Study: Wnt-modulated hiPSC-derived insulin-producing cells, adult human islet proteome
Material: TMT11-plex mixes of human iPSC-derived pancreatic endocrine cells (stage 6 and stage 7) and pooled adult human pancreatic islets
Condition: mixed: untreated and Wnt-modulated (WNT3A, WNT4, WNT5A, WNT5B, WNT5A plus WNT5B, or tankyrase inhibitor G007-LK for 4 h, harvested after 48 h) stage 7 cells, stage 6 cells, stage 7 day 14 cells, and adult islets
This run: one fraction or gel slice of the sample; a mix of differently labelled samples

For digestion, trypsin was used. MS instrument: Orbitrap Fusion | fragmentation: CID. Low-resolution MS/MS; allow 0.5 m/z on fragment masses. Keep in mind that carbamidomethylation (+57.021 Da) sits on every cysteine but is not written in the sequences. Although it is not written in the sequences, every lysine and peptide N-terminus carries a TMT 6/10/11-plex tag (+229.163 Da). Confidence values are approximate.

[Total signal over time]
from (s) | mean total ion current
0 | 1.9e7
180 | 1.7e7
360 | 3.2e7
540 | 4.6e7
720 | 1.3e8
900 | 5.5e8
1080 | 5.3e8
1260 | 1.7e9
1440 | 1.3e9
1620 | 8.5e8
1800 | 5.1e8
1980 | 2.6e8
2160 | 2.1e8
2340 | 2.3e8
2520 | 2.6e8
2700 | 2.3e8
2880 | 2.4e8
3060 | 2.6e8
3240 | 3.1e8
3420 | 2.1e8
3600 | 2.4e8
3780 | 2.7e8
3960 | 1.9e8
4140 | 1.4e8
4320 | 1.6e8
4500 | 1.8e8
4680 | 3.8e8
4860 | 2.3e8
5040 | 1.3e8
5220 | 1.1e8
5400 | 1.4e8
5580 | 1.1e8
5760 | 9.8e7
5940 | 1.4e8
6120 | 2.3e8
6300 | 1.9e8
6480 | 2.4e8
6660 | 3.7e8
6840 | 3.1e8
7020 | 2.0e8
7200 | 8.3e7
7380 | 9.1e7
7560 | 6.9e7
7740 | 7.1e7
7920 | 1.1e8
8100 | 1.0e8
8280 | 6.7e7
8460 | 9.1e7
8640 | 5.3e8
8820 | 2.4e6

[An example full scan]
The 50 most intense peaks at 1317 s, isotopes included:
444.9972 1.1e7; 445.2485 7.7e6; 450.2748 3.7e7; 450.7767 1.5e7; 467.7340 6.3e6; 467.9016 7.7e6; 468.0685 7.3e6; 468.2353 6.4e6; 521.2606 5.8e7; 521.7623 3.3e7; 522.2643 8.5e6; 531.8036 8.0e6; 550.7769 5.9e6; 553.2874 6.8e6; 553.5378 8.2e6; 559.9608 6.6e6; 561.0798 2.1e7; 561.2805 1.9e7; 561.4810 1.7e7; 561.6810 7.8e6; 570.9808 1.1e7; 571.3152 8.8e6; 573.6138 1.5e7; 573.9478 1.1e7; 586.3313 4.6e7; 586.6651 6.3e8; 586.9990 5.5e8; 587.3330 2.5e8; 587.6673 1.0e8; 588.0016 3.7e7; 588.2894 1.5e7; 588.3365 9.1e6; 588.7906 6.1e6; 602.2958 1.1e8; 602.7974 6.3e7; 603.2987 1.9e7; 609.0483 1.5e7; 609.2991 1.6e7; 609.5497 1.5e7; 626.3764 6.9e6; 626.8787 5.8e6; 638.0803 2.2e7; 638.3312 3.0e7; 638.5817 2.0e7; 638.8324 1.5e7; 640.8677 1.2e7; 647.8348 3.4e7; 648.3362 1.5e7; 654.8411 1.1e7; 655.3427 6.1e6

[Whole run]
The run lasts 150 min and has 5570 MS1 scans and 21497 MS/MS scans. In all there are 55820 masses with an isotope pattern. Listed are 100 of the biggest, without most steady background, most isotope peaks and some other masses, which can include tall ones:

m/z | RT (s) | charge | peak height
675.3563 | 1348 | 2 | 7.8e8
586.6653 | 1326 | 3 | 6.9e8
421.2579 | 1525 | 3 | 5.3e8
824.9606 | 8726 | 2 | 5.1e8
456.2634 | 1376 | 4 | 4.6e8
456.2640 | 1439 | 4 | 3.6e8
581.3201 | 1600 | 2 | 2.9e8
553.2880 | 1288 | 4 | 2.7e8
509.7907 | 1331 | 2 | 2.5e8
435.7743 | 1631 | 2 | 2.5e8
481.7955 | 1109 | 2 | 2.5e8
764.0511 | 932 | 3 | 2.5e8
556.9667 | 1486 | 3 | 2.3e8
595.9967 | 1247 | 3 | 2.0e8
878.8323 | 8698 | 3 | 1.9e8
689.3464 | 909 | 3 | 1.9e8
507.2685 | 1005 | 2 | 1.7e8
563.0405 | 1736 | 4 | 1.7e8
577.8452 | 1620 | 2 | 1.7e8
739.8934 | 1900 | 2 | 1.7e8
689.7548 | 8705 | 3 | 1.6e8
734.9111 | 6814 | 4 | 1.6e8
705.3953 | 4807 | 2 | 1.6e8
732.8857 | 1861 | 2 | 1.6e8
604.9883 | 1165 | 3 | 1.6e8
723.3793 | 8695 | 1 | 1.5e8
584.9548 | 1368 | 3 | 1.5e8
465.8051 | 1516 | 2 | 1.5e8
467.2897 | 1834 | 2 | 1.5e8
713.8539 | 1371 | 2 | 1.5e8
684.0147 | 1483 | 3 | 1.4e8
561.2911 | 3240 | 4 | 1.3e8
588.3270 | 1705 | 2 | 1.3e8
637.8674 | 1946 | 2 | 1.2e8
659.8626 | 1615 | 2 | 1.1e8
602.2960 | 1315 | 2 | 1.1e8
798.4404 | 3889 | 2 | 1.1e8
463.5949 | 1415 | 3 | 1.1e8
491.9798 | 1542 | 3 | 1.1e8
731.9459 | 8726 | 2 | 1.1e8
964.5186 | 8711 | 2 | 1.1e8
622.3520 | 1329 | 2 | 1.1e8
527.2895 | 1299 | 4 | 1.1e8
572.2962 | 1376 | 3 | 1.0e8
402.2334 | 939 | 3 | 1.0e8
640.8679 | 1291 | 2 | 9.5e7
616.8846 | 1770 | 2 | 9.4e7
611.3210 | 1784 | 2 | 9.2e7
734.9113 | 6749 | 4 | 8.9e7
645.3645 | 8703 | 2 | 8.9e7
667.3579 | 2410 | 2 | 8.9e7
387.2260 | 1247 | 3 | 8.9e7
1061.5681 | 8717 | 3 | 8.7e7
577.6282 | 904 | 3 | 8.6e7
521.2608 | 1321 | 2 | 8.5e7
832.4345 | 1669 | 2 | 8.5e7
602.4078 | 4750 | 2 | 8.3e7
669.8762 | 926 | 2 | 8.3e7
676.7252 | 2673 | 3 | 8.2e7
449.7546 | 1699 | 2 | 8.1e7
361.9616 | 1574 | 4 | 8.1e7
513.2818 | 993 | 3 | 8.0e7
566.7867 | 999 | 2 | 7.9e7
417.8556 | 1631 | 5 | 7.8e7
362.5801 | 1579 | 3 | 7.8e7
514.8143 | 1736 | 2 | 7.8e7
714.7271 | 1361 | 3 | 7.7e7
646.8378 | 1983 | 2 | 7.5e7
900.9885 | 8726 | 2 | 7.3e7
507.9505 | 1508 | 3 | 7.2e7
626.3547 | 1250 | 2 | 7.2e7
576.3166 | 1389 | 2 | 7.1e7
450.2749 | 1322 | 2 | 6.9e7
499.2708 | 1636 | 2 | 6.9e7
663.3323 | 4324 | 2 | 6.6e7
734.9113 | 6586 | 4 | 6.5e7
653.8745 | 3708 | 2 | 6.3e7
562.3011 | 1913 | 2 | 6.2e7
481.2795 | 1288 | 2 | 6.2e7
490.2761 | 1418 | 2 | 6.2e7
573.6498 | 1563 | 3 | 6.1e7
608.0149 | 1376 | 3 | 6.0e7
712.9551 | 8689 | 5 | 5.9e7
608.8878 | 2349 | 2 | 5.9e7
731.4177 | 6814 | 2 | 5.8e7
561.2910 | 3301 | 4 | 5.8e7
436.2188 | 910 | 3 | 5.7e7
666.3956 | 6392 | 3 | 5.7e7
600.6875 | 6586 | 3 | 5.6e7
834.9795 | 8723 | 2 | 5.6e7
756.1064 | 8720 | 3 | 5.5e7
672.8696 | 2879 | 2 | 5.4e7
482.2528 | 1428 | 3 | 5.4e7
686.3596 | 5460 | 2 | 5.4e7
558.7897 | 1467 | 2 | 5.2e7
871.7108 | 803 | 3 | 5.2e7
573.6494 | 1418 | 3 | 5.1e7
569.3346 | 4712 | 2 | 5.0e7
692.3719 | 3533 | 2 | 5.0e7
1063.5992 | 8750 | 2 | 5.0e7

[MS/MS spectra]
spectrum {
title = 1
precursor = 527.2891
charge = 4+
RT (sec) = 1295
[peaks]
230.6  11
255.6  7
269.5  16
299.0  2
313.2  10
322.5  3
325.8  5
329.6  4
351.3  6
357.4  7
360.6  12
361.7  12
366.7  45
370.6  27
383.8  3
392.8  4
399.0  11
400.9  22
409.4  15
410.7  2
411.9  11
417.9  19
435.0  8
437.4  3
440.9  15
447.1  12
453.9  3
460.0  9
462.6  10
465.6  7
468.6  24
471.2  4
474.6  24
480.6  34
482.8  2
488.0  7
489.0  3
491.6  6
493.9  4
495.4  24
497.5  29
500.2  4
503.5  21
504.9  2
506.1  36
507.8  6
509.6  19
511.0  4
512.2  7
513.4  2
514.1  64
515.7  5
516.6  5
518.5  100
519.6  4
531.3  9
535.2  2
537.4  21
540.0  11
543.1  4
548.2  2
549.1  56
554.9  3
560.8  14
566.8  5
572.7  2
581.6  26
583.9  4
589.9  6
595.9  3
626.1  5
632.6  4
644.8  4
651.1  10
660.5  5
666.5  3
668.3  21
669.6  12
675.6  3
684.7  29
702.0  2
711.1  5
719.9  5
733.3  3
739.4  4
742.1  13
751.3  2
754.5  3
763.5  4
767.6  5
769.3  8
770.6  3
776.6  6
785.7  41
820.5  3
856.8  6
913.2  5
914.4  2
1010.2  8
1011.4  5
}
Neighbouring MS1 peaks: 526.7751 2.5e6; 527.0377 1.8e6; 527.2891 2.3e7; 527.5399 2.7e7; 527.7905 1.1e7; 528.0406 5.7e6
Annotation: 322.5 is y2 +FR, 409.4 is y3 +S, 581.6 is y5 +TA, 668.3 is y6 +S, 506.1 is y10^2+, 684.7 is y11^2+ +K, 742.1 is y12^2+ +D, 785.7 is y13^2+ +S, 537.4 is b3 +VAH, 269.5 is b3^2+, 313.2 is b4^2+ +S, 370.6 is b5^2+ +D, 549.1 is b6^2+ +K, 417.9 is b8^3+ +PG, 447.1 is b9^3+ +S, 480.6 is y4 or b10^3+, 509.6 is a3 or b11^3+
Best match: VAHSDKPGSTSTASFR
Estimated probability: 99%
Runners-up: none
Source protein: Vesicle-associated membrane protein-associated protein A (VAPA, Q9P0L0)

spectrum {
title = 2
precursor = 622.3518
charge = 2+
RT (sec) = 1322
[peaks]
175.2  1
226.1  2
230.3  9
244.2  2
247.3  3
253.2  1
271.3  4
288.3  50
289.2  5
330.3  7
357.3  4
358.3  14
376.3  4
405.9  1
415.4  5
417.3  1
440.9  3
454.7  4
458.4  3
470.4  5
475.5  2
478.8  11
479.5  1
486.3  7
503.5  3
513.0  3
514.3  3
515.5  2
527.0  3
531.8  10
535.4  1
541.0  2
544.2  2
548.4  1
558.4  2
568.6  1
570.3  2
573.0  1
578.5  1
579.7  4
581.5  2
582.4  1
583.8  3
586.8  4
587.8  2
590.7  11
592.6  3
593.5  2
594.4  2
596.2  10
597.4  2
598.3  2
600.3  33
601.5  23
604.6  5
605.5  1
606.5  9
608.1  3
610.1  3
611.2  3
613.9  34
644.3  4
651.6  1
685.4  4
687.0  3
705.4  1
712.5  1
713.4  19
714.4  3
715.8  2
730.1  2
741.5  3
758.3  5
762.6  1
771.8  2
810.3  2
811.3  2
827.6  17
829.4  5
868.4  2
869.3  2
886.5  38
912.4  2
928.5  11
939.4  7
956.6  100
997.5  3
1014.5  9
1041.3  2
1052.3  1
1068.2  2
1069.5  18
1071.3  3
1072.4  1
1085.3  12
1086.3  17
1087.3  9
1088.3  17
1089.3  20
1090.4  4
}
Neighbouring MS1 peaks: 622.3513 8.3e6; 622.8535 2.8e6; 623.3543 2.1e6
Annotation: 288.3 is y2 +IR, 644.3 is y5 +INE, 758.3 is y6 +N, 829.4 is y7 +A, 886.5 is y8 +G, 358.3 is b1 +Q, 415.4 is b2 +G, 486.3 is b3 +A, 600.3 is b4 +N, 713.4 is b5 +I, 827.6 is b6 +N, 956.6 is b7 +E, 1069.5 is b8 +I, 271.3 is y2-NH3, 514.3 is y4-NH3, 741.5 is y6-NH3, 330.3 is a1, 458.4 is a3, 928.5 is a7, 714.4 is b5 M+1
Best match: QGANINEIR
Estimated probability: 99%
Runners-up: none
Source protein: Poly(rC)-binding protein 1 (PCBP1, Q15365)

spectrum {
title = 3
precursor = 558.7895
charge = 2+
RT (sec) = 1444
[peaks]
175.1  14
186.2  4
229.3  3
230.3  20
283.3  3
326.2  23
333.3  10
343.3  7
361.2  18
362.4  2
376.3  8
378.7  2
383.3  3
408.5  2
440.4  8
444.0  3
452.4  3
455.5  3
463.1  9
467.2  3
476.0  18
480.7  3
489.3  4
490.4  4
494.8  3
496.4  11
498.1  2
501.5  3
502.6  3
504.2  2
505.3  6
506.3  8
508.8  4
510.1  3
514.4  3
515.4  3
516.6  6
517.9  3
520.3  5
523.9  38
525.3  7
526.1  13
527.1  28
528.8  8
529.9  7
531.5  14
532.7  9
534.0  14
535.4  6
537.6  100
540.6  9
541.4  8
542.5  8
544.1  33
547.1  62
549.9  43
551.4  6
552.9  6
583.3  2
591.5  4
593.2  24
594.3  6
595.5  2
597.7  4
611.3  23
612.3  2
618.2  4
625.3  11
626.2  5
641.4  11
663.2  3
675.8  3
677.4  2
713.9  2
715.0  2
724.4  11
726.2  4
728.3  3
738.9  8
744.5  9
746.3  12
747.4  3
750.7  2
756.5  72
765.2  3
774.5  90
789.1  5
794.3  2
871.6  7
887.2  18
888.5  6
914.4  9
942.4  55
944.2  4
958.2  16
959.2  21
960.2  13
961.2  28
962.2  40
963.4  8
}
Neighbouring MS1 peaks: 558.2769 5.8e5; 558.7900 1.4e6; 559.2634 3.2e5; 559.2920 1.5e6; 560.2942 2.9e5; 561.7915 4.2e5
Annotation: 175.1 is y1 +R, 343.3 is y3 +PA, 756.5 is y6 +YSY, 361.2 is b1 +M, 611.3 is b3 +YS, 774.5 is b4 +Y, 871.6 is b5 +P, 942.4 is b6 +A, 326.2 is y3-NH3, 489.3 is y4-NH3, 333.3 is a1, 496.4 is a2, 583.3 is a3, 506.3 is y4 or b2-H2O, 593.2 is y5 or b3-H2O, 549.9 is prec-H2O^2+, 362.4 is b1 M+1, 612.3 is b3 M+1
Best match: MYSYPAR
Estimated probability: 99%
Runners-up: none
Source protein: Heterogeneous nuclear ribonucleoproteins C1/C2 (HNRNPC, P07910)

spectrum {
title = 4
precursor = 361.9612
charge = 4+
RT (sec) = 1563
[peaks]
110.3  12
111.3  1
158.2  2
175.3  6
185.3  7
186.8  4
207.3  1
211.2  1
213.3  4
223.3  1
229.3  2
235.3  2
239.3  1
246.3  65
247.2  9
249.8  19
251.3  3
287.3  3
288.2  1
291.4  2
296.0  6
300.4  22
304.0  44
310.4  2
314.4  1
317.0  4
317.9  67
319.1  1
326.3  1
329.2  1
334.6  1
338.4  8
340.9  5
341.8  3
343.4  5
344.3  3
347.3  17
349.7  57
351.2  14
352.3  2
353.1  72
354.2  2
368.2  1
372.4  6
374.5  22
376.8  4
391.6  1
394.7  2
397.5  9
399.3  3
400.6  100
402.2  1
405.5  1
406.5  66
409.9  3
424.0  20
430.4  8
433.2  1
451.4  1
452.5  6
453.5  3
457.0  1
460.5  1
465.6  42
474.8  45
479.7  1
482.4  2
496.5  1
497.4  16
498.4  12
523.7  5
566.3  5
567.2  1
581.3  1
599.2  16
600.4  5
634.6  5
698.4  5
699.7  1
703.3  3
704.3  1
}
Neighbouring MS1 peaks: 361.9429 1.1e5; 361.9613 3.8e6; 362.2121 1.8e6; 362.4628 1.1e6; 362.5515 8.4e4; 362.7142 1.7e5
Annotation: 175.3 is y1 +R, 246.3 is y2 +A, 599.2 is y5 +THD, 300.4 is y5^2+, 698.4 is y6 +V, 406.5 is y7^2+ +L, 287.3 is b1 +G, 497.4 is b3 +IP, 634.6 is b4 +H, 317.9 is b4^2+, 374.5 is b5^2+ +L, 424.0 is b6^2+ +V, 397.5 is y7-H2O^2+, 465.6 is b7-H2O^2+, 372.4 is a2, 349.7 is y6^2+ or y9^3+, 400.6 is b2 or b9^3+, 474.8 is y8^2+ or b7^2+, 110.3 is imm(H)
Best match: GIPHLVTHDAR
Estimated probability: 99%
Runners-up: none
Source protein: Small ribosomal subunit protein eS4, Y isoform 1 (RPS4Y1, P22090) (or a close relative)

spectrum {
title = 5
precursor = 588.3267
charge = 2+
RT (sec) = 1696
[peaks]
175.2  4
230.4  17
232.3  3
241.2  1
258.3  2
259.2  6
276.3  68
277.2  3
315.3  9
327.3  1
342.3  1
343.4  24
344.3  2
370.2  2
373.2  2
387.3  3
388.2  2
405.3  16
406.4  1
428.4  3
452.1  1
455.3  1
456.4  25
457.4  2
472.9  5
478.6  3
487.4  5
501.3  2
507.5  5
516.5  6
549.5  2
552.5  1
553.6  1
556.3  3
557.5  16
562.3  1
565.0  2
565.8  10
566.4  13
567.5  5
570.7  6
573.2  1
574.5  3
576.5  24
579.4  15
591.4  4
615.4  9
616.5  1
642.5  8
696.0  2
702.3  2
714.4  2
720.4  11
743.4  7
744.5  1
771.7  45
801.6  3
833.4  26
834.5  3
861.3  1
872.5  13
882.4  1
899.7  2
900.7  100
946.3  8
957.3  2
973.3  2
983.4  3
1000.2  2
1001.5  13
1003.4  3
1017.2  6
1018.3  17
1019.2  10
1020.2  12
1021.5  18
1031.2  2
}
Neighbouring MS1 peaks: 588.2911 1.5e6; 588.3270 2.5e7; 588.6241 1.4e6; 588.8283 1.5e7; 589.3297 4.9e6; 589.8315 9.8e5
Annotation: 175.2 is y1 +R, 276.3 is y2 +T, 405.3 is y3 +E, 591.4 is y5 +GE, 720.4 is y6 +E, 833.4 is y7 +L, 343.4 is b1 +L, 456.4 is b2 +L, 642.5 is b4 +EG, 771.7 is b5 +E, 900.7 is b6 +E, 1001.5 is b7 +T, 387.3 is y3-H2O, 574.5 is y5-NH3, 315.3 is a1, 428.4 is a2, 557.5 is a3, 579.4 is prec-H2O^2+, 406.4 is y3 M+1, 457.4 is b2 M+1, 834.5 is y7 M+1
Best match: LLEGEETR
Estimated probability: 99%
Runners-up: none
Source protein: Neurofilament medium polypeptide (NEFM, P07197) (or a close relative)

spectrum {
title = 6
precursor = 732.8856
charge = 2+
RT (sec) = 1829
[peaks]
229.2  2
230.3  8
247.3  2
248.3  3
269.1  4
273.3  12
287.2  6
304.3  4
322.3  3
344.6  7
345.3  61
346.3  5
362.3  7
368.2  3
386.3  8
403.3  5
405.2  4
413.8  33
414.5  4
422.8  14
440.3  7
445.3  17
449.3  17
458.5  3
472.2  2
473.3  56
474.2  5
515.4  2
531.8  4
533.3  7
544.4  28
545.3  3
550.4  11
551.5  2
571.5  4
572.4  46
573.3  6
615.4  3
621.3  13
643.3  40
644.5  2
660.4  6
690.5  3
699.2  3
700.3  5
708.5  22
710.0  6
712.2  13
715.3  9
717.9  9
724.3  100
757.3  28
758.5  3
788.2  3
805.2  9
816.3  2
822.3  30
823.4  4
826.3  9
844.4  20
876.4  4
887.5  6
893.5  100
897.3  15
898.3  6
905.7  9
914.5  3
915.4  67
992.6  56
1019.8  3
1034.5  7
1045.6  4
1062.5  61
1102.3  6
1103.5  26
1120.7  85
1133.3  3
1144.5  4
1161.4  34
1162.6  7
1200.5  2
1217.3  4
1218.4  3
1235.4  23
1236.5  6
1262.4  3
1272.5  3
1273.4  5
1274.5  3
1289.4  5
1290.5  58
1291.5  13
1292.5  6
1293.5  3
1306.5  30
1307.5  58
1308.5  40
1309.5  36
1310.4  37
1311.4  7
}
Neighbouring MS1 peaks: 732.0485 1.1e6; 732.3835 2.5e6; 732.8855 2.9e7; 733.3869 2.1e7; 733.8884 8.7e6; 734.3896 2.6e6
Annotation: 304.3 is y2 +ER, 403.3 is y3 +V, 550.4 is y4 +F, 621.3 is y5 +A, 708.5 is y6 +S, 822.3 is y7 +N, 893.5 is y8 +A, 992.6 is y9 +V, 1120.7 is y10 +Q, 345.3 is b1 +D, 473.3 is b2 +Q, 572.4 is b3 +V, 643.3 is b4 +A, 757.3 is b5 +N, 844.4 is b6 +S, 915.4 is b7 +A, 1062.5 is b8 +F, 1161.4 is b9 +V, 1290.5 is b10 +E, 287.2 is y2-NH3, 386.3 is y3-NH3, 533.3 is y4-NH3, 690.5 is y6-H2O, 805.2 is y7-NH3, 876.4 is y8-NH3, 1103.5 is y10-NH3, 826.3 is b6-H2O, 897.3 is b7-H2O, 1045.6 is b8-NH3, 1144.5 is b9-NH3, 445.3 is a2, 544.4 is a3, 615.4 is a4, 724.3 is prec-H2O^2+, 474.2 is b2 M+1, 551.5 is y4 M+1, 573.3 is b3 M+1, 644.5 is b4 M+1, 758.5 is b5 M+1, 823.4 is y7 M+1, 1162.6 is b9 M+1, 1291.5 is b10 M+1
Best match: DQVANSAFVER
Estimated probability: 99%
Runners-up: none
Source protein: Heat shock protein HSP 90-alpha (HSP90AA1, P07900)

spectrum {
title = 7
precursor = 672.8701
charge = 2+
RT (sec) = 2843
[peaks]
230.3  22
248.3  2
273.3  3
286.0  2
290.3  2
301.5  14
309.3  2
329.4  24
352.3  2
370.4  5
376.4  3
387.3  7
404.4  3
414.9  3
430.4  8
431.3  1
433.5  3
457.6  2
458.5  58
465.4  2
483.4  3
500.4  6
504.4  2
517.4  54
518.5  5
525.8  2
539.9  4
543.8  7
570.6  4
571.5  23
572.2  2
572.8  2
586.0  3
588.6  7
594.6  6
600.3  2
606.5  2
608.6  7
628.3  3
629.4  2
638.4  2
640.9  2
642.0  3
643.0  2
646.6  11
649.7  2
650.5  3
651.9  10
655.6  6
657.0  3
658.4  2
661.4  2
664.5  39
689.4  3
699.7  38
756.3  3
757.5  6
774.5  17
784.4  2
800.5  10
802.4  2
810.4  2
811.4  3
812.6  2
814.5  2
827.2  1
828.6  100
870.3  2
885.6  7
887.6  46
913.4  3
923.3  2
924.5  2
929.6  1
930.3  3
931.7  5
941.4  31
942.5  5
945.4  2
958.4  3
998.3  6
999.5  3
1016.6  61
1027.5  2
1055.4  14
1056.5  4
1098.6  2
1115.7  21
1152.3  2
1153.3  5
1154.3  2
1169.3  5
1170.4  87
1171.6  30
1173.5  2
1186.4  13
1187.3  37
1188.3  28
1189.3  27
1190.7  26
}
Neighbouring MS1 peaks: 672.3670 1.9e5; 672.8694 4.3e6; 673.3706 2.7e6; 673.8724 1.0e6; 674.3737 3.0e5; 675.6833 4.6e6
Annotation: 290.3 is y2 +DR, 404.4 is y3 +N, 517.4 is y4 +L, 646.6 is y5 +E, 774.5 is y6 +Q, 887.6 is y7 +L, 1016.6 is y8 +E, 329.4 is b1 +V, 458.5 is b2 +E, 571.5 is b3 +L, 699.7 is b4 +Q, 828.6 is b5 +E, 273.3 is y2-NH3, 387.3 is y3-NH3, 757.5 is y6-NH3, 301.5 is a1, 430.4 is a2, 518.5 is y4 M+1
Best match: VELQELNDR
Estimated probability: 99%
Runners-up: none
Source protein: Vimentin (VIM, P08670) (or a close relative)

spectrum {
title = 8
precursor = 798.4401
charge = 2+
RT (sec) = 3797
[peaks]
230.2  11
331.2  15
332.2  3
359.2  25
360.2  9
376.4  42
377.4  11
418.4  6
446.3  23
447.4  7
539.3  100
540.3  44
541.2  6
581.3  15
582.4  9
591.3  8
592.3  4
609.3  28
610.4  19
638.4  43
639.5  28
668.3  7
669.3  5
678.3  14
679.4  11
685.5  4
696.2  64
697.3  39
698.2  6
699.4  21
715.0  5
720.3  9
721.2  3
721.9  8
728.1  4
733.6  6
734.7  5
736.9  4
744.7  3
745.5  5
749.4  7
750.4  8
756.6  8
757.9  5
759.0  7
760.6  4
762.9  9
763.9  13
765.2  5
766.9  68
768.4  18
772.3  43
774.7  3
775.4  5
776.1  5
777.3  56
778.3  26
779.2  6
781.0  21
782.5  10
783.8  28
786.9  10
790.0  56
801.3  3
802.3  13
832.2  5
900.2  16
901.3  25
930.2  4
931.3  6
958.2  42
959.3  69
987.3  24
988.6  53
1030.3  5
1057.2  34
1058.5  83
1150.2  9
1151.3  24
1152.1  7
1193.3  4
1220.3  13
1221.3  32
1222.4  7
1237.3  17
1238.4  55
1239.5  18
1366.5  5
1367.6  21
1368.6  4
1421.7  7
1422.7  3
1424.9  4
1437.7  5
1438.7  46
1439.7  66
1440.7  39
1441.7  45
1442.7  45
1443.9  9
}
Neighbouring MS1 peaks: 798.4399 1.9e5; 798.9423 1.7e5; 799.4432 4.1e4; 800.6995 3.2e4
Annotation: 376.4 is y1 +K, 539.3 is y2 +Y, 638.4 is y3 +V, 987.3 is y6 +SVY, 359.2 is b1 +E, 446.3 is b2 +S, 609.3 is b3 +Y, 696.2 is b4 +S, 958.2 is b6 +VY, 591.3 is b3-H2O, 678.3 is b4-H2O, 777.3 is b5-H2O, 331.2 is a1, 418.4 is a2, 581.3 is a3, 668.3 is a4, 360.2 is b1 M+1, 377.4 is y1 M+1, 447.4 is b2 M+1, 540.3 is y2 M+1, 778.3 is b5-H2O M+1
Best match: ESYSVYVYK
Estimated probability: 99%
Runners-up: none
Source protein: Histone H2B type 1-K (H2BC12, O60814) (or a close relative)

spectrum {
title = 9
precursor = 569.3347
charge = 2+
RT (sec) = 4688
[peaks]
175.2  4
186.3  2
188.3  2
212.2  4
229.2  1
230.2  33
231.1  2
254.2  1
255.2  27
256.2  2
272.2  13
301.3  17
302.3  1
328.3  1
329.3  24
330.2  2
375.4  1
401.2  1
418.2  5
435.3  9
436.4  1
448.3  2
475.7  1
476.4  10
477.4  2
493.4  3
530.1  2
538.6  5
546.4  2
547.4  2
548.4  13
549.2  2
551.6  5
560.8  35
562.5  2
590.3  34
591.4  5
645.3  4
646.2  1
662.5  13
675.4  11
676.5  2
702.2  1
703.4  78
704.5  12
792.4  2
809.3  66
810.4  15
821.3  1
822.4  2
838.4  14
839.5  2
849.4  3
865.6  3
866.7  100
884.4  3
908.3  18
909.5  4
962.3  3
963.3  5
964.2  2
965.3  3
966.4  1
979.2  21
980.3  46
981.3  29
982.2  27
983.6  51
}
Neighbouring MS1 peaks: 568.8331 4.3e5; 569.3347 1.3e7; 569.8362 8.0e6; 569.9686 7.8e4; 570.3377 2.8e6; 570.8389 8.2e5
Annotation: 175.2 is y1 +R, 272.2 is y2 +P, 435.3 is y3 +Y, 548.4 is y4 +L, 662.5 is y5 +N, 809.3 is y6 +F, 329.3 is b1 +V, 476.4 is b2 +F, 590.3 is b3 +N, 703.4 is b4 +L, 866.7 is b5 +Y, 255.2 is y2-NH3, 418.2 is y3-NH3, 645.3 is y5-NH3, 849.4 is b5-NH3, 301.3 is a1, 448.3 is a2, 675.4 is a4, 560.8 is prec-H2O^2+, 436.4 is y3 M+1, 477.4 is b2 M+1, 549.2 is y4 M+1, 591.4 is b3 M+1, 646.2 is y5-NH3 M+1, 704.5 is b4 M+1, 810.4 is y6 M+1
Best match: VFNLYPR
Estimated probability: 99%
Runners-up: none
Source protein: Dihydropyrimidinase-related protein 2 (DPYSL2, Q16555)

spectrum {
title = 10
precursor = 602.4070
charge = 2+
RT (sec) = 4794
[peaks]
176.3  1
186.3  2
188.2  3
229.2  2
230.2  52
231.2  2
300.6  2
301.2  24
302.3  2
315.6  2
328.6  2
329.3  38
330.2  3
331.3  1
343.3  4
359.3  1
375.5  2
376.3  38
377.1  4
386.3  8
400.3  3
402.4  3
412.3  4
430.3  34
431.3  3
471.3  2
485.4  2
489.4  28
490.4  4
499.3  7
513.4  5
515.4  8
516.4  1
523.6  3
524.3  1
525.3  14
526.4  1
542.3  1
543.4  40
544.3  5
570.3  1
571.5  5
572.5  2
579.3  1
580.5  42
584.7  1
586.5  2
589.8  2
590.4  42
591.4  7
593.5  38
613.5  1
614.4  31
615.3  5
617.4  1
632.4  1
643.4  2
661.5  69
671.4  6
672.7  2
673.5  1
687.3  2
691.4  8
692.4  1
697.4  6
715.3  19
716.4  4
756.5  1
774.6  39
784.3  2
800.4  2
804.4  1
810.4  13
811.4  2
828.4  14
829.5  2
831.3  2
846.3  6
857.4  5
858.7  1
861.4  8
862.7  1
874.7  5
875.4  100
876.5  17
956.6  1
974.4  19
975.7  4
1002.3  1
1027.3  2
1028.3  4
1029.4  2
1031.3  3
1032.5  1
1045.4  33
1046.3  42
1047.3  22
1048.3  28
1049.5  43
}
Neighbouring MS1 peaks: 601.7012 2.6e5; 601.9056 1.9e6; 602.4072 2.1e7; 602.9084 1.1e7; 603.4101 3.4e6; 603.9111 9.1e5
Annotation: 376.3 is y1 +K, 489.4 is y2 +L, 590.4 is y3 +T, 661.5 is y4 +A, 774.6 is y5 +L, 875.4 is y6 +T, 329.3 is b1 +V, 430.3 is b2 +T, 543.4 is b3 +L, 614.4 is b4 +A, 715.3 is b5 +T, 828.4 is b6 +L, 471.3 is y2-H2O, 412.3 is b2-H2O, 525.3 is b3-H2O, 697.4 is b5-H2O, 301.2 is a1, 402.4 is a2, 515.4 is a3, 593.5 is prec-H2O^2+, 377.1 is y1 M+1, 431.3 is b2 M+1, 490.4 is y2 M+1, 526.4 is b3-H2O M+1, 544.3 is b3 M+1, 591.4 is y3 M+1, 615.3 is b4 M+1, 716.4 is b5 M+1, 829.5 is b6 M+1, 876.5 is y6 M+1
Best match: VTLATLK
Estimated probability: 99%
Runners-up: none
Source protein: Nucleophosmin (NPM1, P06748)

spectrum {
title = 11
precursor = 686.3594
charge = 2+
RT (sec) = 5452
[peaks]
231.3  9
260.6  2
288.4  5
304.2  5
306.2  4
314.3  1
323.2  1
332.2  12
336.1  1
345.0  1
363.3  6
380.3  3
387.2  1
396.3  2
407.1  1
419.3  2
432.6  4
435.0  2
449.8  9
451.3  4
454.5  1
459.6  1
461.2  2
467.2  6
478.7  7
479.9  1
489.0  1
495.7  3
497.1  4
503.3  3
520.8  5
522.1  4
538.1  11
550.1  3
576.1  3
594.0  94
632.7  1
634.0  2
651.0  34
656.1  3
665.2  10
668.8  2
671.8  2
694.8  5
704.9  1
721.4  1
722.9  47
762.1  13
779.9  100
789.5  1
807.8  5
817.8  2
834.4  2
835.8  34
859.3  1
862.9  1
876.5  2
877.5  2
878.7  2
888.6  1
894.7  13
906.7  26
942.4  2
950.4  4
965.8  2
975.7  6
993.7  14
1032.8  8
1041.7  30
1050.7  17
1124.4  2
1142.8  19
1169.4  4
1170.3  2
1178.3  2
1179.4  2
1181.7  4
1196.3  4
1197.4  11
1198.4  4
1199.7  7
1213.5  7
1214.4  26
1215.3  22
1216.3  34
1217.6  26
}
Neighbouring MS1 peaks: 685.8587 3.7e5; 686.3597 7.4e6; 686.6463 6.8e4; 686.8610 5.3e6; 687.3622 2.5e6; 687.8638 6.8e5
Annotation: 779.9 is y7, 894.7 is y8 +D, 1041.7 is y9 +F, 835.8 is b5, 906.7 is b6 +A, 993.7 is b7 +S, 1050.7 is b8 +G, 817.8 is b5-H2O, 975.7 is b7-H2O, 1032.8 is b8-H2O, 878.7 is a6, 965.8 is a7
Best match: TFDEIASGFR
Estimated probability: 98%
Runners-up: none
Source protein: Solute carrier family 2, facilitated glucose transporter member 1 (SLC2A1, P11166)

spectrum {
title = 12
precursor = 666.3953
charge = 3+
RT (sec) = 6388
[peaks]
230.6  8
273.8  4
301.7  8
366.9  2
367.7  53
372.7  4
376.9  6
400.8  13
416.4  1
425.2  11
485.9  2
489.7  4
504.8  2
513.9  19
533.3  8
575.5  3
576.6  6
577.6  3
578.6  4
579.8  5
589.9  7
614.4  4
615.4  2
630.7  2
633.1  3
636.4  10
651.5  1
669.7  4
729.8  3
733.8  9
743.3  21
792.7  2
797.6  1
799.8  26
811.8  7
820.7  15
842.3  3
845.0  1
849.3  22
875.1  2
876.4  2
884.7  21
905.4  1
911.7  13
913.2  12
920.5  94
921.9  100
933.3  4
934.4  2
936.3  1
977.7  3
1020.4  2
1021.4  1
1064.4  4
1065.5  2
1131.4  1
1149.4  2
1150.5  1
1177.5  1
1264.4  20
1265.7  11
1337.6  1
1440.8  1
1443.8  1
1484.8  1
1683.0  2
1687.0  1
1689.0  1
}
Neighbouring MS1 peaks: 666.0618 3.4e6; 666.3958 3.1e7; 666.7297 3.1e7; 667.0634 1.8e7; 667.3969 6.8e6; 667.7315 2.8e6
Annotation: 733.8 is y2 +KK, 367.7 is y2^2+, 425.2 is y3^2+ +D, 977.7 is y4 +E, 489.7 is y4^2+, 669.7 is y7^2+ +CLS, 743.3 is y8^2+ +F, 799.8 is y9^2+ +L, 849.3 is y10^2+ +V, 400.8 is b2 +AV, 820.7 is b5 +LFC, 575.5 is b8^2+ +LSE, 633.1 is b9^2+ +D, 811.8 is b10^2+ +K
Best match: AVLFCLSEDKK
Estimated probability: 99%
Runners-up: none
Source protein: Cofilin-1 (CFL1, P23528)

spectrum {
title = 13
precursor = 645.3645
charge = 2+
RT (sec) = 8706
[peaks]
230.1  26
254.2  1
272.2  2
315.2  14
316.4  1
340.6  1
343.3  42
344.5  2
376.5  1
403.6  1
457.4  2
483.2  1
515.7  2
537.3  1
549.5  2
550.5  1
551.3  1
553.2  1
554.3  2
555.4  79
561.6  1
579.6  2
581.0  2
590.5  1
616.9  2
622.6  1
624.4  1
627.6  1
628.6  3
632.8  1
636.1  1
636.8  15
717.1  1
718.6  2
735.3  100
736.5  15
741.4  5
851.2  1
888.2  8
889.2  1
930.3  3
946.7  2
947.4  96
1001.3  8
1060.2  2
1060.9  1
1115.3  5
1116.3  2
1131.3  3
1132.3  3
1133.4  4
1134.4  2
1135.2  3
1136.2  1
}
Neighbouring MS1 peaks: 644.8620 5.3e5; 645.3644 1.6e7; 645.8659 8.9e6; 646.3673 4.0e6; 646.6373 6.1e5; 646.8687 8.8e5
Annotation: 735.3 is y5, 947.4 is y7 +PD, 343.3 is b1 +I, 555.4 is b3 +PD, 741.4 is b4 +W, 888.2 is b5 +F, 1001.3 is b6 +L, 272.2 is y2-NH3, 315.2 is a1, 889.2 is b5 M+1
Best match: IPDWFLNR
Estimated probability: 99%
Runners-up: none
Source protein: Small ribosomal subunit protein uS13 (RPS18, P62269)

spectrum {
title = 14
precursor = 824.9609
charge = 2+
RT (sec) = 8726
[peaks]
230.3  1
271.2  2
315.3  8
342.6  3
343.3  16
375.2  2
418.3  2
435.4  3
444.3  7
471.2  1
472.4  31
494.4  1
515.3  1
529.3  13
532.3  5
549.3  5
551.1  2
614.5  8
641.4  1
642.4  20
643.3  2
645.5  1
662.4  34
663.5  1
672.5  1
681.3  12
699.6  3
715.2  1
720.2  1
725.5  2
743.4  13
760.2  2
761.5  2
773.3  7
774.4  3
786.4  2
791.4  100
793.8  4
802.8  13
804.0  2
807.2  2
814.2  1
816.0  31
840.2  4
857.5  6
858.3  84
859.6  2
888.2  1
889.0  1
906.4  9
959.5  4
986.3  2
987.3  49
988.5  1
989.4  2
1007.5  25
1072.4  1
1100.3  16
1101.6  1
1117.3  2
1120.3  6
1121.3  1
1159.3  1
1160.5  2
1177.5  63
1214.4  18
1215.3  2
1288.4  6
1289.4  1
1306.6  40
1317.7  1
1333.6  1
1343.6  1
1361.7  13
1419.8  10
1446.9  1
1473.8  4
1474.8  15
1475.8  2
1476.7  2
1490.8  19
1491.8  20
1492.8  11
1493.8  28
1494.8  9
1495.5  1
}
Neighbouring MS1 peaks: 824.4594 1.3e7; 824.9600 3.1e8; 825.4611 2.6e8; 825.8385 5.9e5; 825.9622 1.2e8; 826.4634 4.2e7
Annotation: 435.4 is y3 +FLR, 549.3 is y4 +N, 662.4 is y5 +I, 791.4 is y6 +E, 906.4 is y7 +D, 1007.5 is y8 +T, 1177.5 is y10 +GL, 1306.6 is y11 +E, 343.3 is b1 +L, 472.4 is b2 +E, 529.3 is b3 +G, 642.4 is b4 +L, 743.4 is b5 +T, 858.3 is b6 +D, 987.3 is b7 +E, 1100.3 is b8 +I, 1214.4 is b9 +N, 1361.7 is b10 +F, 1474.8 is b11 +L, 532.3 is y4-NH3, 773.3 is y6-H2O, 1160.5 is y10-NH3, 1288.4 is y11-H2O, 840.2 is b6-H2O, 315.3 is a1, 444.3 is a2, 614.5 is a4, 959.5 is a7, 816.0 is prec-H2O^2+, 643.3 is b4 M+1, 663.5 is y5 M+1, 988.5 is b7 M+1, 1215.3 is b9 M+1, 1289.4 is y11-H2O M+1, 1475.8 is b11 M+1
Best match: LEGLTDEINFLR
Estimated probability: 99%
Runners-up: none
Source protein: Keratin, type II cytoskeletal 8 (KRT8, P05787) (or a close relative)

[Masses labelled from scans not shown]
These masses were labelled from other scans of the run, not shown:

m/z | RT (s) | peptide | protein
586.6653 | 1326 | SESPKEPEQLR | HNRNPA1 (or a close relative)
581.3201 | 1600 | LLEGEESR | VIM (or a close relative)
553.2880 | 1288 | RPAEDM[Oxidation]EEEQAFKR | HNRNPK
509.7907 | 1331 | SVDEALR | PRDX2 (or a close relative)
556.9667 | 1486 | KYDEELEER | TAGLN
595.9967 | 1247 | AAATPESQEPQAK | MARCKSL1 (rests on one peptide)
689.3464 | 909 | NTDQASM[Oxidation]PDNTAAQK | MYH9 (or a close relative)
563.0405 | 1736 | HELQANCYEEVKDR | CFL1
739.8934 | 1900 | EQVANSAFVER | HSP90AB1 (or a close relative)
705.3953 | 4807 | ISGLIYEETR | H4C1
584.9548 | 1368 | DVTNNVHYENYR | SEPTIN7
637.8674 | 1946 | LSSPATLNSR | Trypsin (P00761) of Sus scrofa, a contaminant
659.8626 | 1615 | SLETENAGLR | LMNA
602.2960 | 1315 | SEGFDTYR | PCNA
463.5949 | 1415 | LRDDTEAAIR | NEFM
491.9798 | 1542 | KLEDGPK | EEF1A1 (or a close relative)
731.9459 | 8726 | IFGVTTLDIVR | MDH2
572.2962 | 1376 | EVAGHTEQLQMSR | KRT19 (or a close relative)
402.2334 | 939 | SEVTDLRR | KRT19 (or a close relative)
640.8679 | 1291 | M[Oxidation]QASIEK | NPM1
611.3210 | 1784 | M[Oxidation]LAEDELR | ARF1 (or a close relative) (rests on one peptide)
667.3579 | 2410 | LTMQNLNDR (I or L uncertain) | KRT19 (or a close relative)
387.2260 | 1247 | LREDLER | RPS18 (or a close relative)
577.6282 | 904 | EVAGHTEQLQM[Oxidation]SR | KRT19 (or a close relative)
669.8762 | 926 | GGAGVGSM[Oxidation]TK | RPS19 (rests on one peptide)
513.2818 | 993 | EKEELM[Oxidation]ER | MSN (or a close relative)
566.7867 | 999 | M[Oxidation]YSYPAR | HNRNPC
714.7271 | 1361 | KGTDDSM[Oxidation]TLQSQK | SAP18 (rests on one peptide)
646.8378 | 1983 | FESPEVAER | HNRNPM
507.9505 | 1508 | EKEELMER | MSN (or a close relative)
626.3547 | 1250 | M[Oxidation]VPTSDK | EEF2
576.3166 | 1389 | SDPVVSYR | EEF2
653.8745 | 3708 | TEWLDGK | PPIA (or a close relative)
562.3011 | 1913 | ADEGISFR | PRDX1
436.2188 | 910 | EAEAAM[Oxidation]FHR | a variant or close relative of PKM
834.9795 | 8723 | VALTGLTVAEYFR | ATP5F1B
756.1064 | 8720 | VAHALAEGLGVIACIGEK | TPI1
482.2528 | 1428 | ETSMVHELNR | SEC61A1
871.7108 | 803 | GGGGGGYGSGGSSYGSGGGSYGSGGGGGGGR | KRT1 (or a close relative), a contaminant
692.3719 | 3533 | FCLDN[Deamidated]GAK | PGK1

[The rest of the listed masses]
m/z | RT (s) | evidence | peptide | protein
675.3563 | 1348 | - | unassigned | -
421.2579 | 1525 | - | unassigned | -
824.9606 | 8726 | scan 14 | LEGLTDEINFLR | KRT8 (or a close relative)
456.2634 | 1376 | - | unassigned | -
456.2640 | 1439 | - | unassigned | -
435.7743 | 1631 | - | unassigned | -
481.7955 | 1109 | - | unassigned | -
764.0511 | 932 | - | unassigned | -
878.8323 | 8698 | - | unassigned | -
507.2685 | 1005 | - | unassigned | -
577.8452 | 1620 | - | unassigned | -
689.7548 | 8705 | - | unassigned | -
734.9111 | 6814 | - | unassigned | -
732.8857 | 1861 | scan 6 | DQVANSAFVER | HSP90AA1
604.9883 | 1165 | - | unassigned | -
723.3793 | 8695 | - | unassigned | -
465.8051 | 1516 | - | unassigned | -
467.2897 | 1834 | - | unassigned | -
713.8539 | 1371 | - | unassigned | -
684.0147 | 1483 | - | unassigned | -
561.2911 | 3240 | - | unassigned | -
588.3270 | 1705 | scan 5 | LLEGEETR | NEFM (or a close relative)
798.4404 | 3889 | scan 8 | ESYSVYVYK | H2BC12 (or a close relative)
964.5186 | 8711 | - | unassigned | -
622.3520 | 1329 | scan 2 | QGANINEIR | PCBP1
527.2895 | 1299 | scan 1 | VAHSDKPGSTSTASFR | VAPA
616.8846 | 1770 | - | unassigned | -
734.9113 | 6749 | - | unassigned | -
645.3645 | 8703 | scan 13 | IPDWFLNR | RPS18
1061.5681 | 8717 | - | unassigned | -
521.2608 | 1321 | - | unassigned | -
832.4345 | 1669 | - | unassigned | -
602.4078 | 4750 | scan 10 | VTLATLK | NPM1
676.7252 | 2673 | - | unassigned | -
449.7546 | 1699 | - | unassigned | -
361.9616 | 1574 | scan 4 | GIPHLVTHDAR | RPS4Y1 (or a close relative)
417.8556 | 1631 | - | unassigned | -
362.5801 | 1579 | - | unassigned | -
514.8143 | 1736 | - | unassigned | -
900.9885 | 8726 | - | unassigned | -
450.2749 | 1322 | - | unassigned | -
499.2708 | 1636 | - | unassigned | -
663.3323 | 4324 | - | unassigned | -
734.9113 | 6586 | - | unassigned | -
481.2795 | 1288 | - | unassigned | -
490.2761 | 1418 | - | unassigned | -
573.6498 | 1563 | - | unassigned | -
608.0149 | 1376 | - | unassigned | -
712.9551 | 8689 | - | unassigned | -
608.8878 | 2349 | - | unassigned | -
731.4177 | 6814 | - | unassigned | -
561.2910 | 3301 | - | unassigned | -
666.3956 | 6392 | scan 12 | AVLFCLSEDKK | CFL1
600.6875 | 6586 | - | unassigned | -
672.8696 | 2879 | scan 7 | VELQELNDR | VIM (or a close relative)
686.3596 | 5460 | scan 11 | TFDEIASGFR | SLC2A1
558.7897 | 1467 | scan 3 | MYSYPAR | HNRNPC
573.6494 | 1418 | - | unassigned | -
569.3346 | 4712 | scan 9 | VFNLYPR | DPYSL2
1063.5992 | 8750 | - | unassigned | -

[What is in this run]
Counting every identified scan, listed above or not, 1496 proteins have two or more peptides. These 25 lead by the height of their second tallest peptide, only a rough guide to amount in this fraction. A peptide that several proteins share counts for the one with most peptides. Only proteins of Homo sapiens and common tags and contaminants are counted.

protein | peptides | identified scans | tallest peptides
Neurofilament medium polypeptide (NEFM, P07197) | 10 | 11 | 1.3e8 1.1e8 3.5e7
Keratin, type I cytoskeletal 19 (KRT19, P08727) | 10 | 22 | 1.0e8 1.0e8 8.9e7
Small ribosomal subunit protein uS13 (RPS18, P62269) | 3 | 3 | 8.9e7 8.9e7 8.8e6
Nucleophosmin (NPM1, P06748) | 3 | 9 | 9.5e7 8.3e7 2.2e6
Elongation factor 2 (EEF2, P13639) | 10 | 15 | 7.2e7 7.1e7 1.7e7
Keratin, type II cytoskeletal 8 (KRT8, P05787) | 10 | 17 | 5.1e8 6.0e7 3.8e7
Heterogeneous nuclear ribonucleoprotein M (HNRNPM, P52272) | 11 | 14 | 7.5e7 5.9e7 4.7e7
Cofilin-1 (CFL1, P23528) | 9 | 13 | 1.7e8 5.7e7 4.6e7
Actin, cytoplasmic 2 (ACTG1, P63261) (or a close relative) | 16 | 32 | 5.0e8 5.6e7 1.6e7
Vimentin (VIM, P08670) | 16 | 21 | 2.9e8 5.4e7 1.7e7
Isoform 3 of Nucleoside diphosphate kinase B (NME2, P22392-2) (or a close relative) | 5 | 6 | 5.3e7 4.1e7 1.5e7
Pyruvate kinase PKM (PKM, P14618) | 7 | 11 | 5.7e7 3.5e7 9.1e6
Keratin, type II cytoskeletal 1 (KRT1, P04264), a common contaminant | 4 | 11 | 5.2e7 2.9e7 4.9e5
Tubulin beta-4B chain (TUBB4B, P68371) (or a close relative) | 10 | 32 | 4.7e7 2.8e7 3.6e6
Transitional endoplasmic reticulum ATPase (VCP, P55072) | 8 | 10 | 3.2e7 2.6e7 2.2e6
Acetyl-CoA acetyltransferase, mitochondrial (ACAT1, P24752) | 3 | 3 | 2.8e7 2.6e7 4.4e6
DNA-dependent protein kinase catalytic subunit (PRKDC, P78527) | 19 | 23 | 2.5e7 2.4e7 6.7e6
Protein transport protein Sec61 subunit alpha isoform 1 (SEC61A1, P61619) | 4 | 9 | 5.4e7 2.2e7 3.0e6
ATP synthase F(1) complex subunit beta, mitochondrial (ATP5F1B, P06576) | 7 | 8 | 5.6e7 2.2e7 2.3e6
Heterogeneous nuclear ribonucleoproteins C1/C2 (HNRNPC, P07910) | 4 | 5 | 7.9e7 2.2e7 7.8e6
Heat shock protein HSP 90-alpha (HSP90AA1, P07900) | 4 | 5 | 1.6e8 2.1e7 2.6e6
Prelamin-A/C (LMNA, P02545) | 10 | 11 | 1.1e8 2.0e7 8.2e6
ADP-ribosylation factor 5 (ARF5, P84085) | 3 | 4 | 4.6e7 2.0e7 4.2e6
ADP/ATP translocase 2 (SLC25A5, P05141) | 2 | 2 | 2.2e7 2.0e7
ATP synthase F(1) complex subunit alpha, mitochondrial (ATP5F1A, P25705) | 6 | 6 | 2.1e7 1.9e7 3.7e6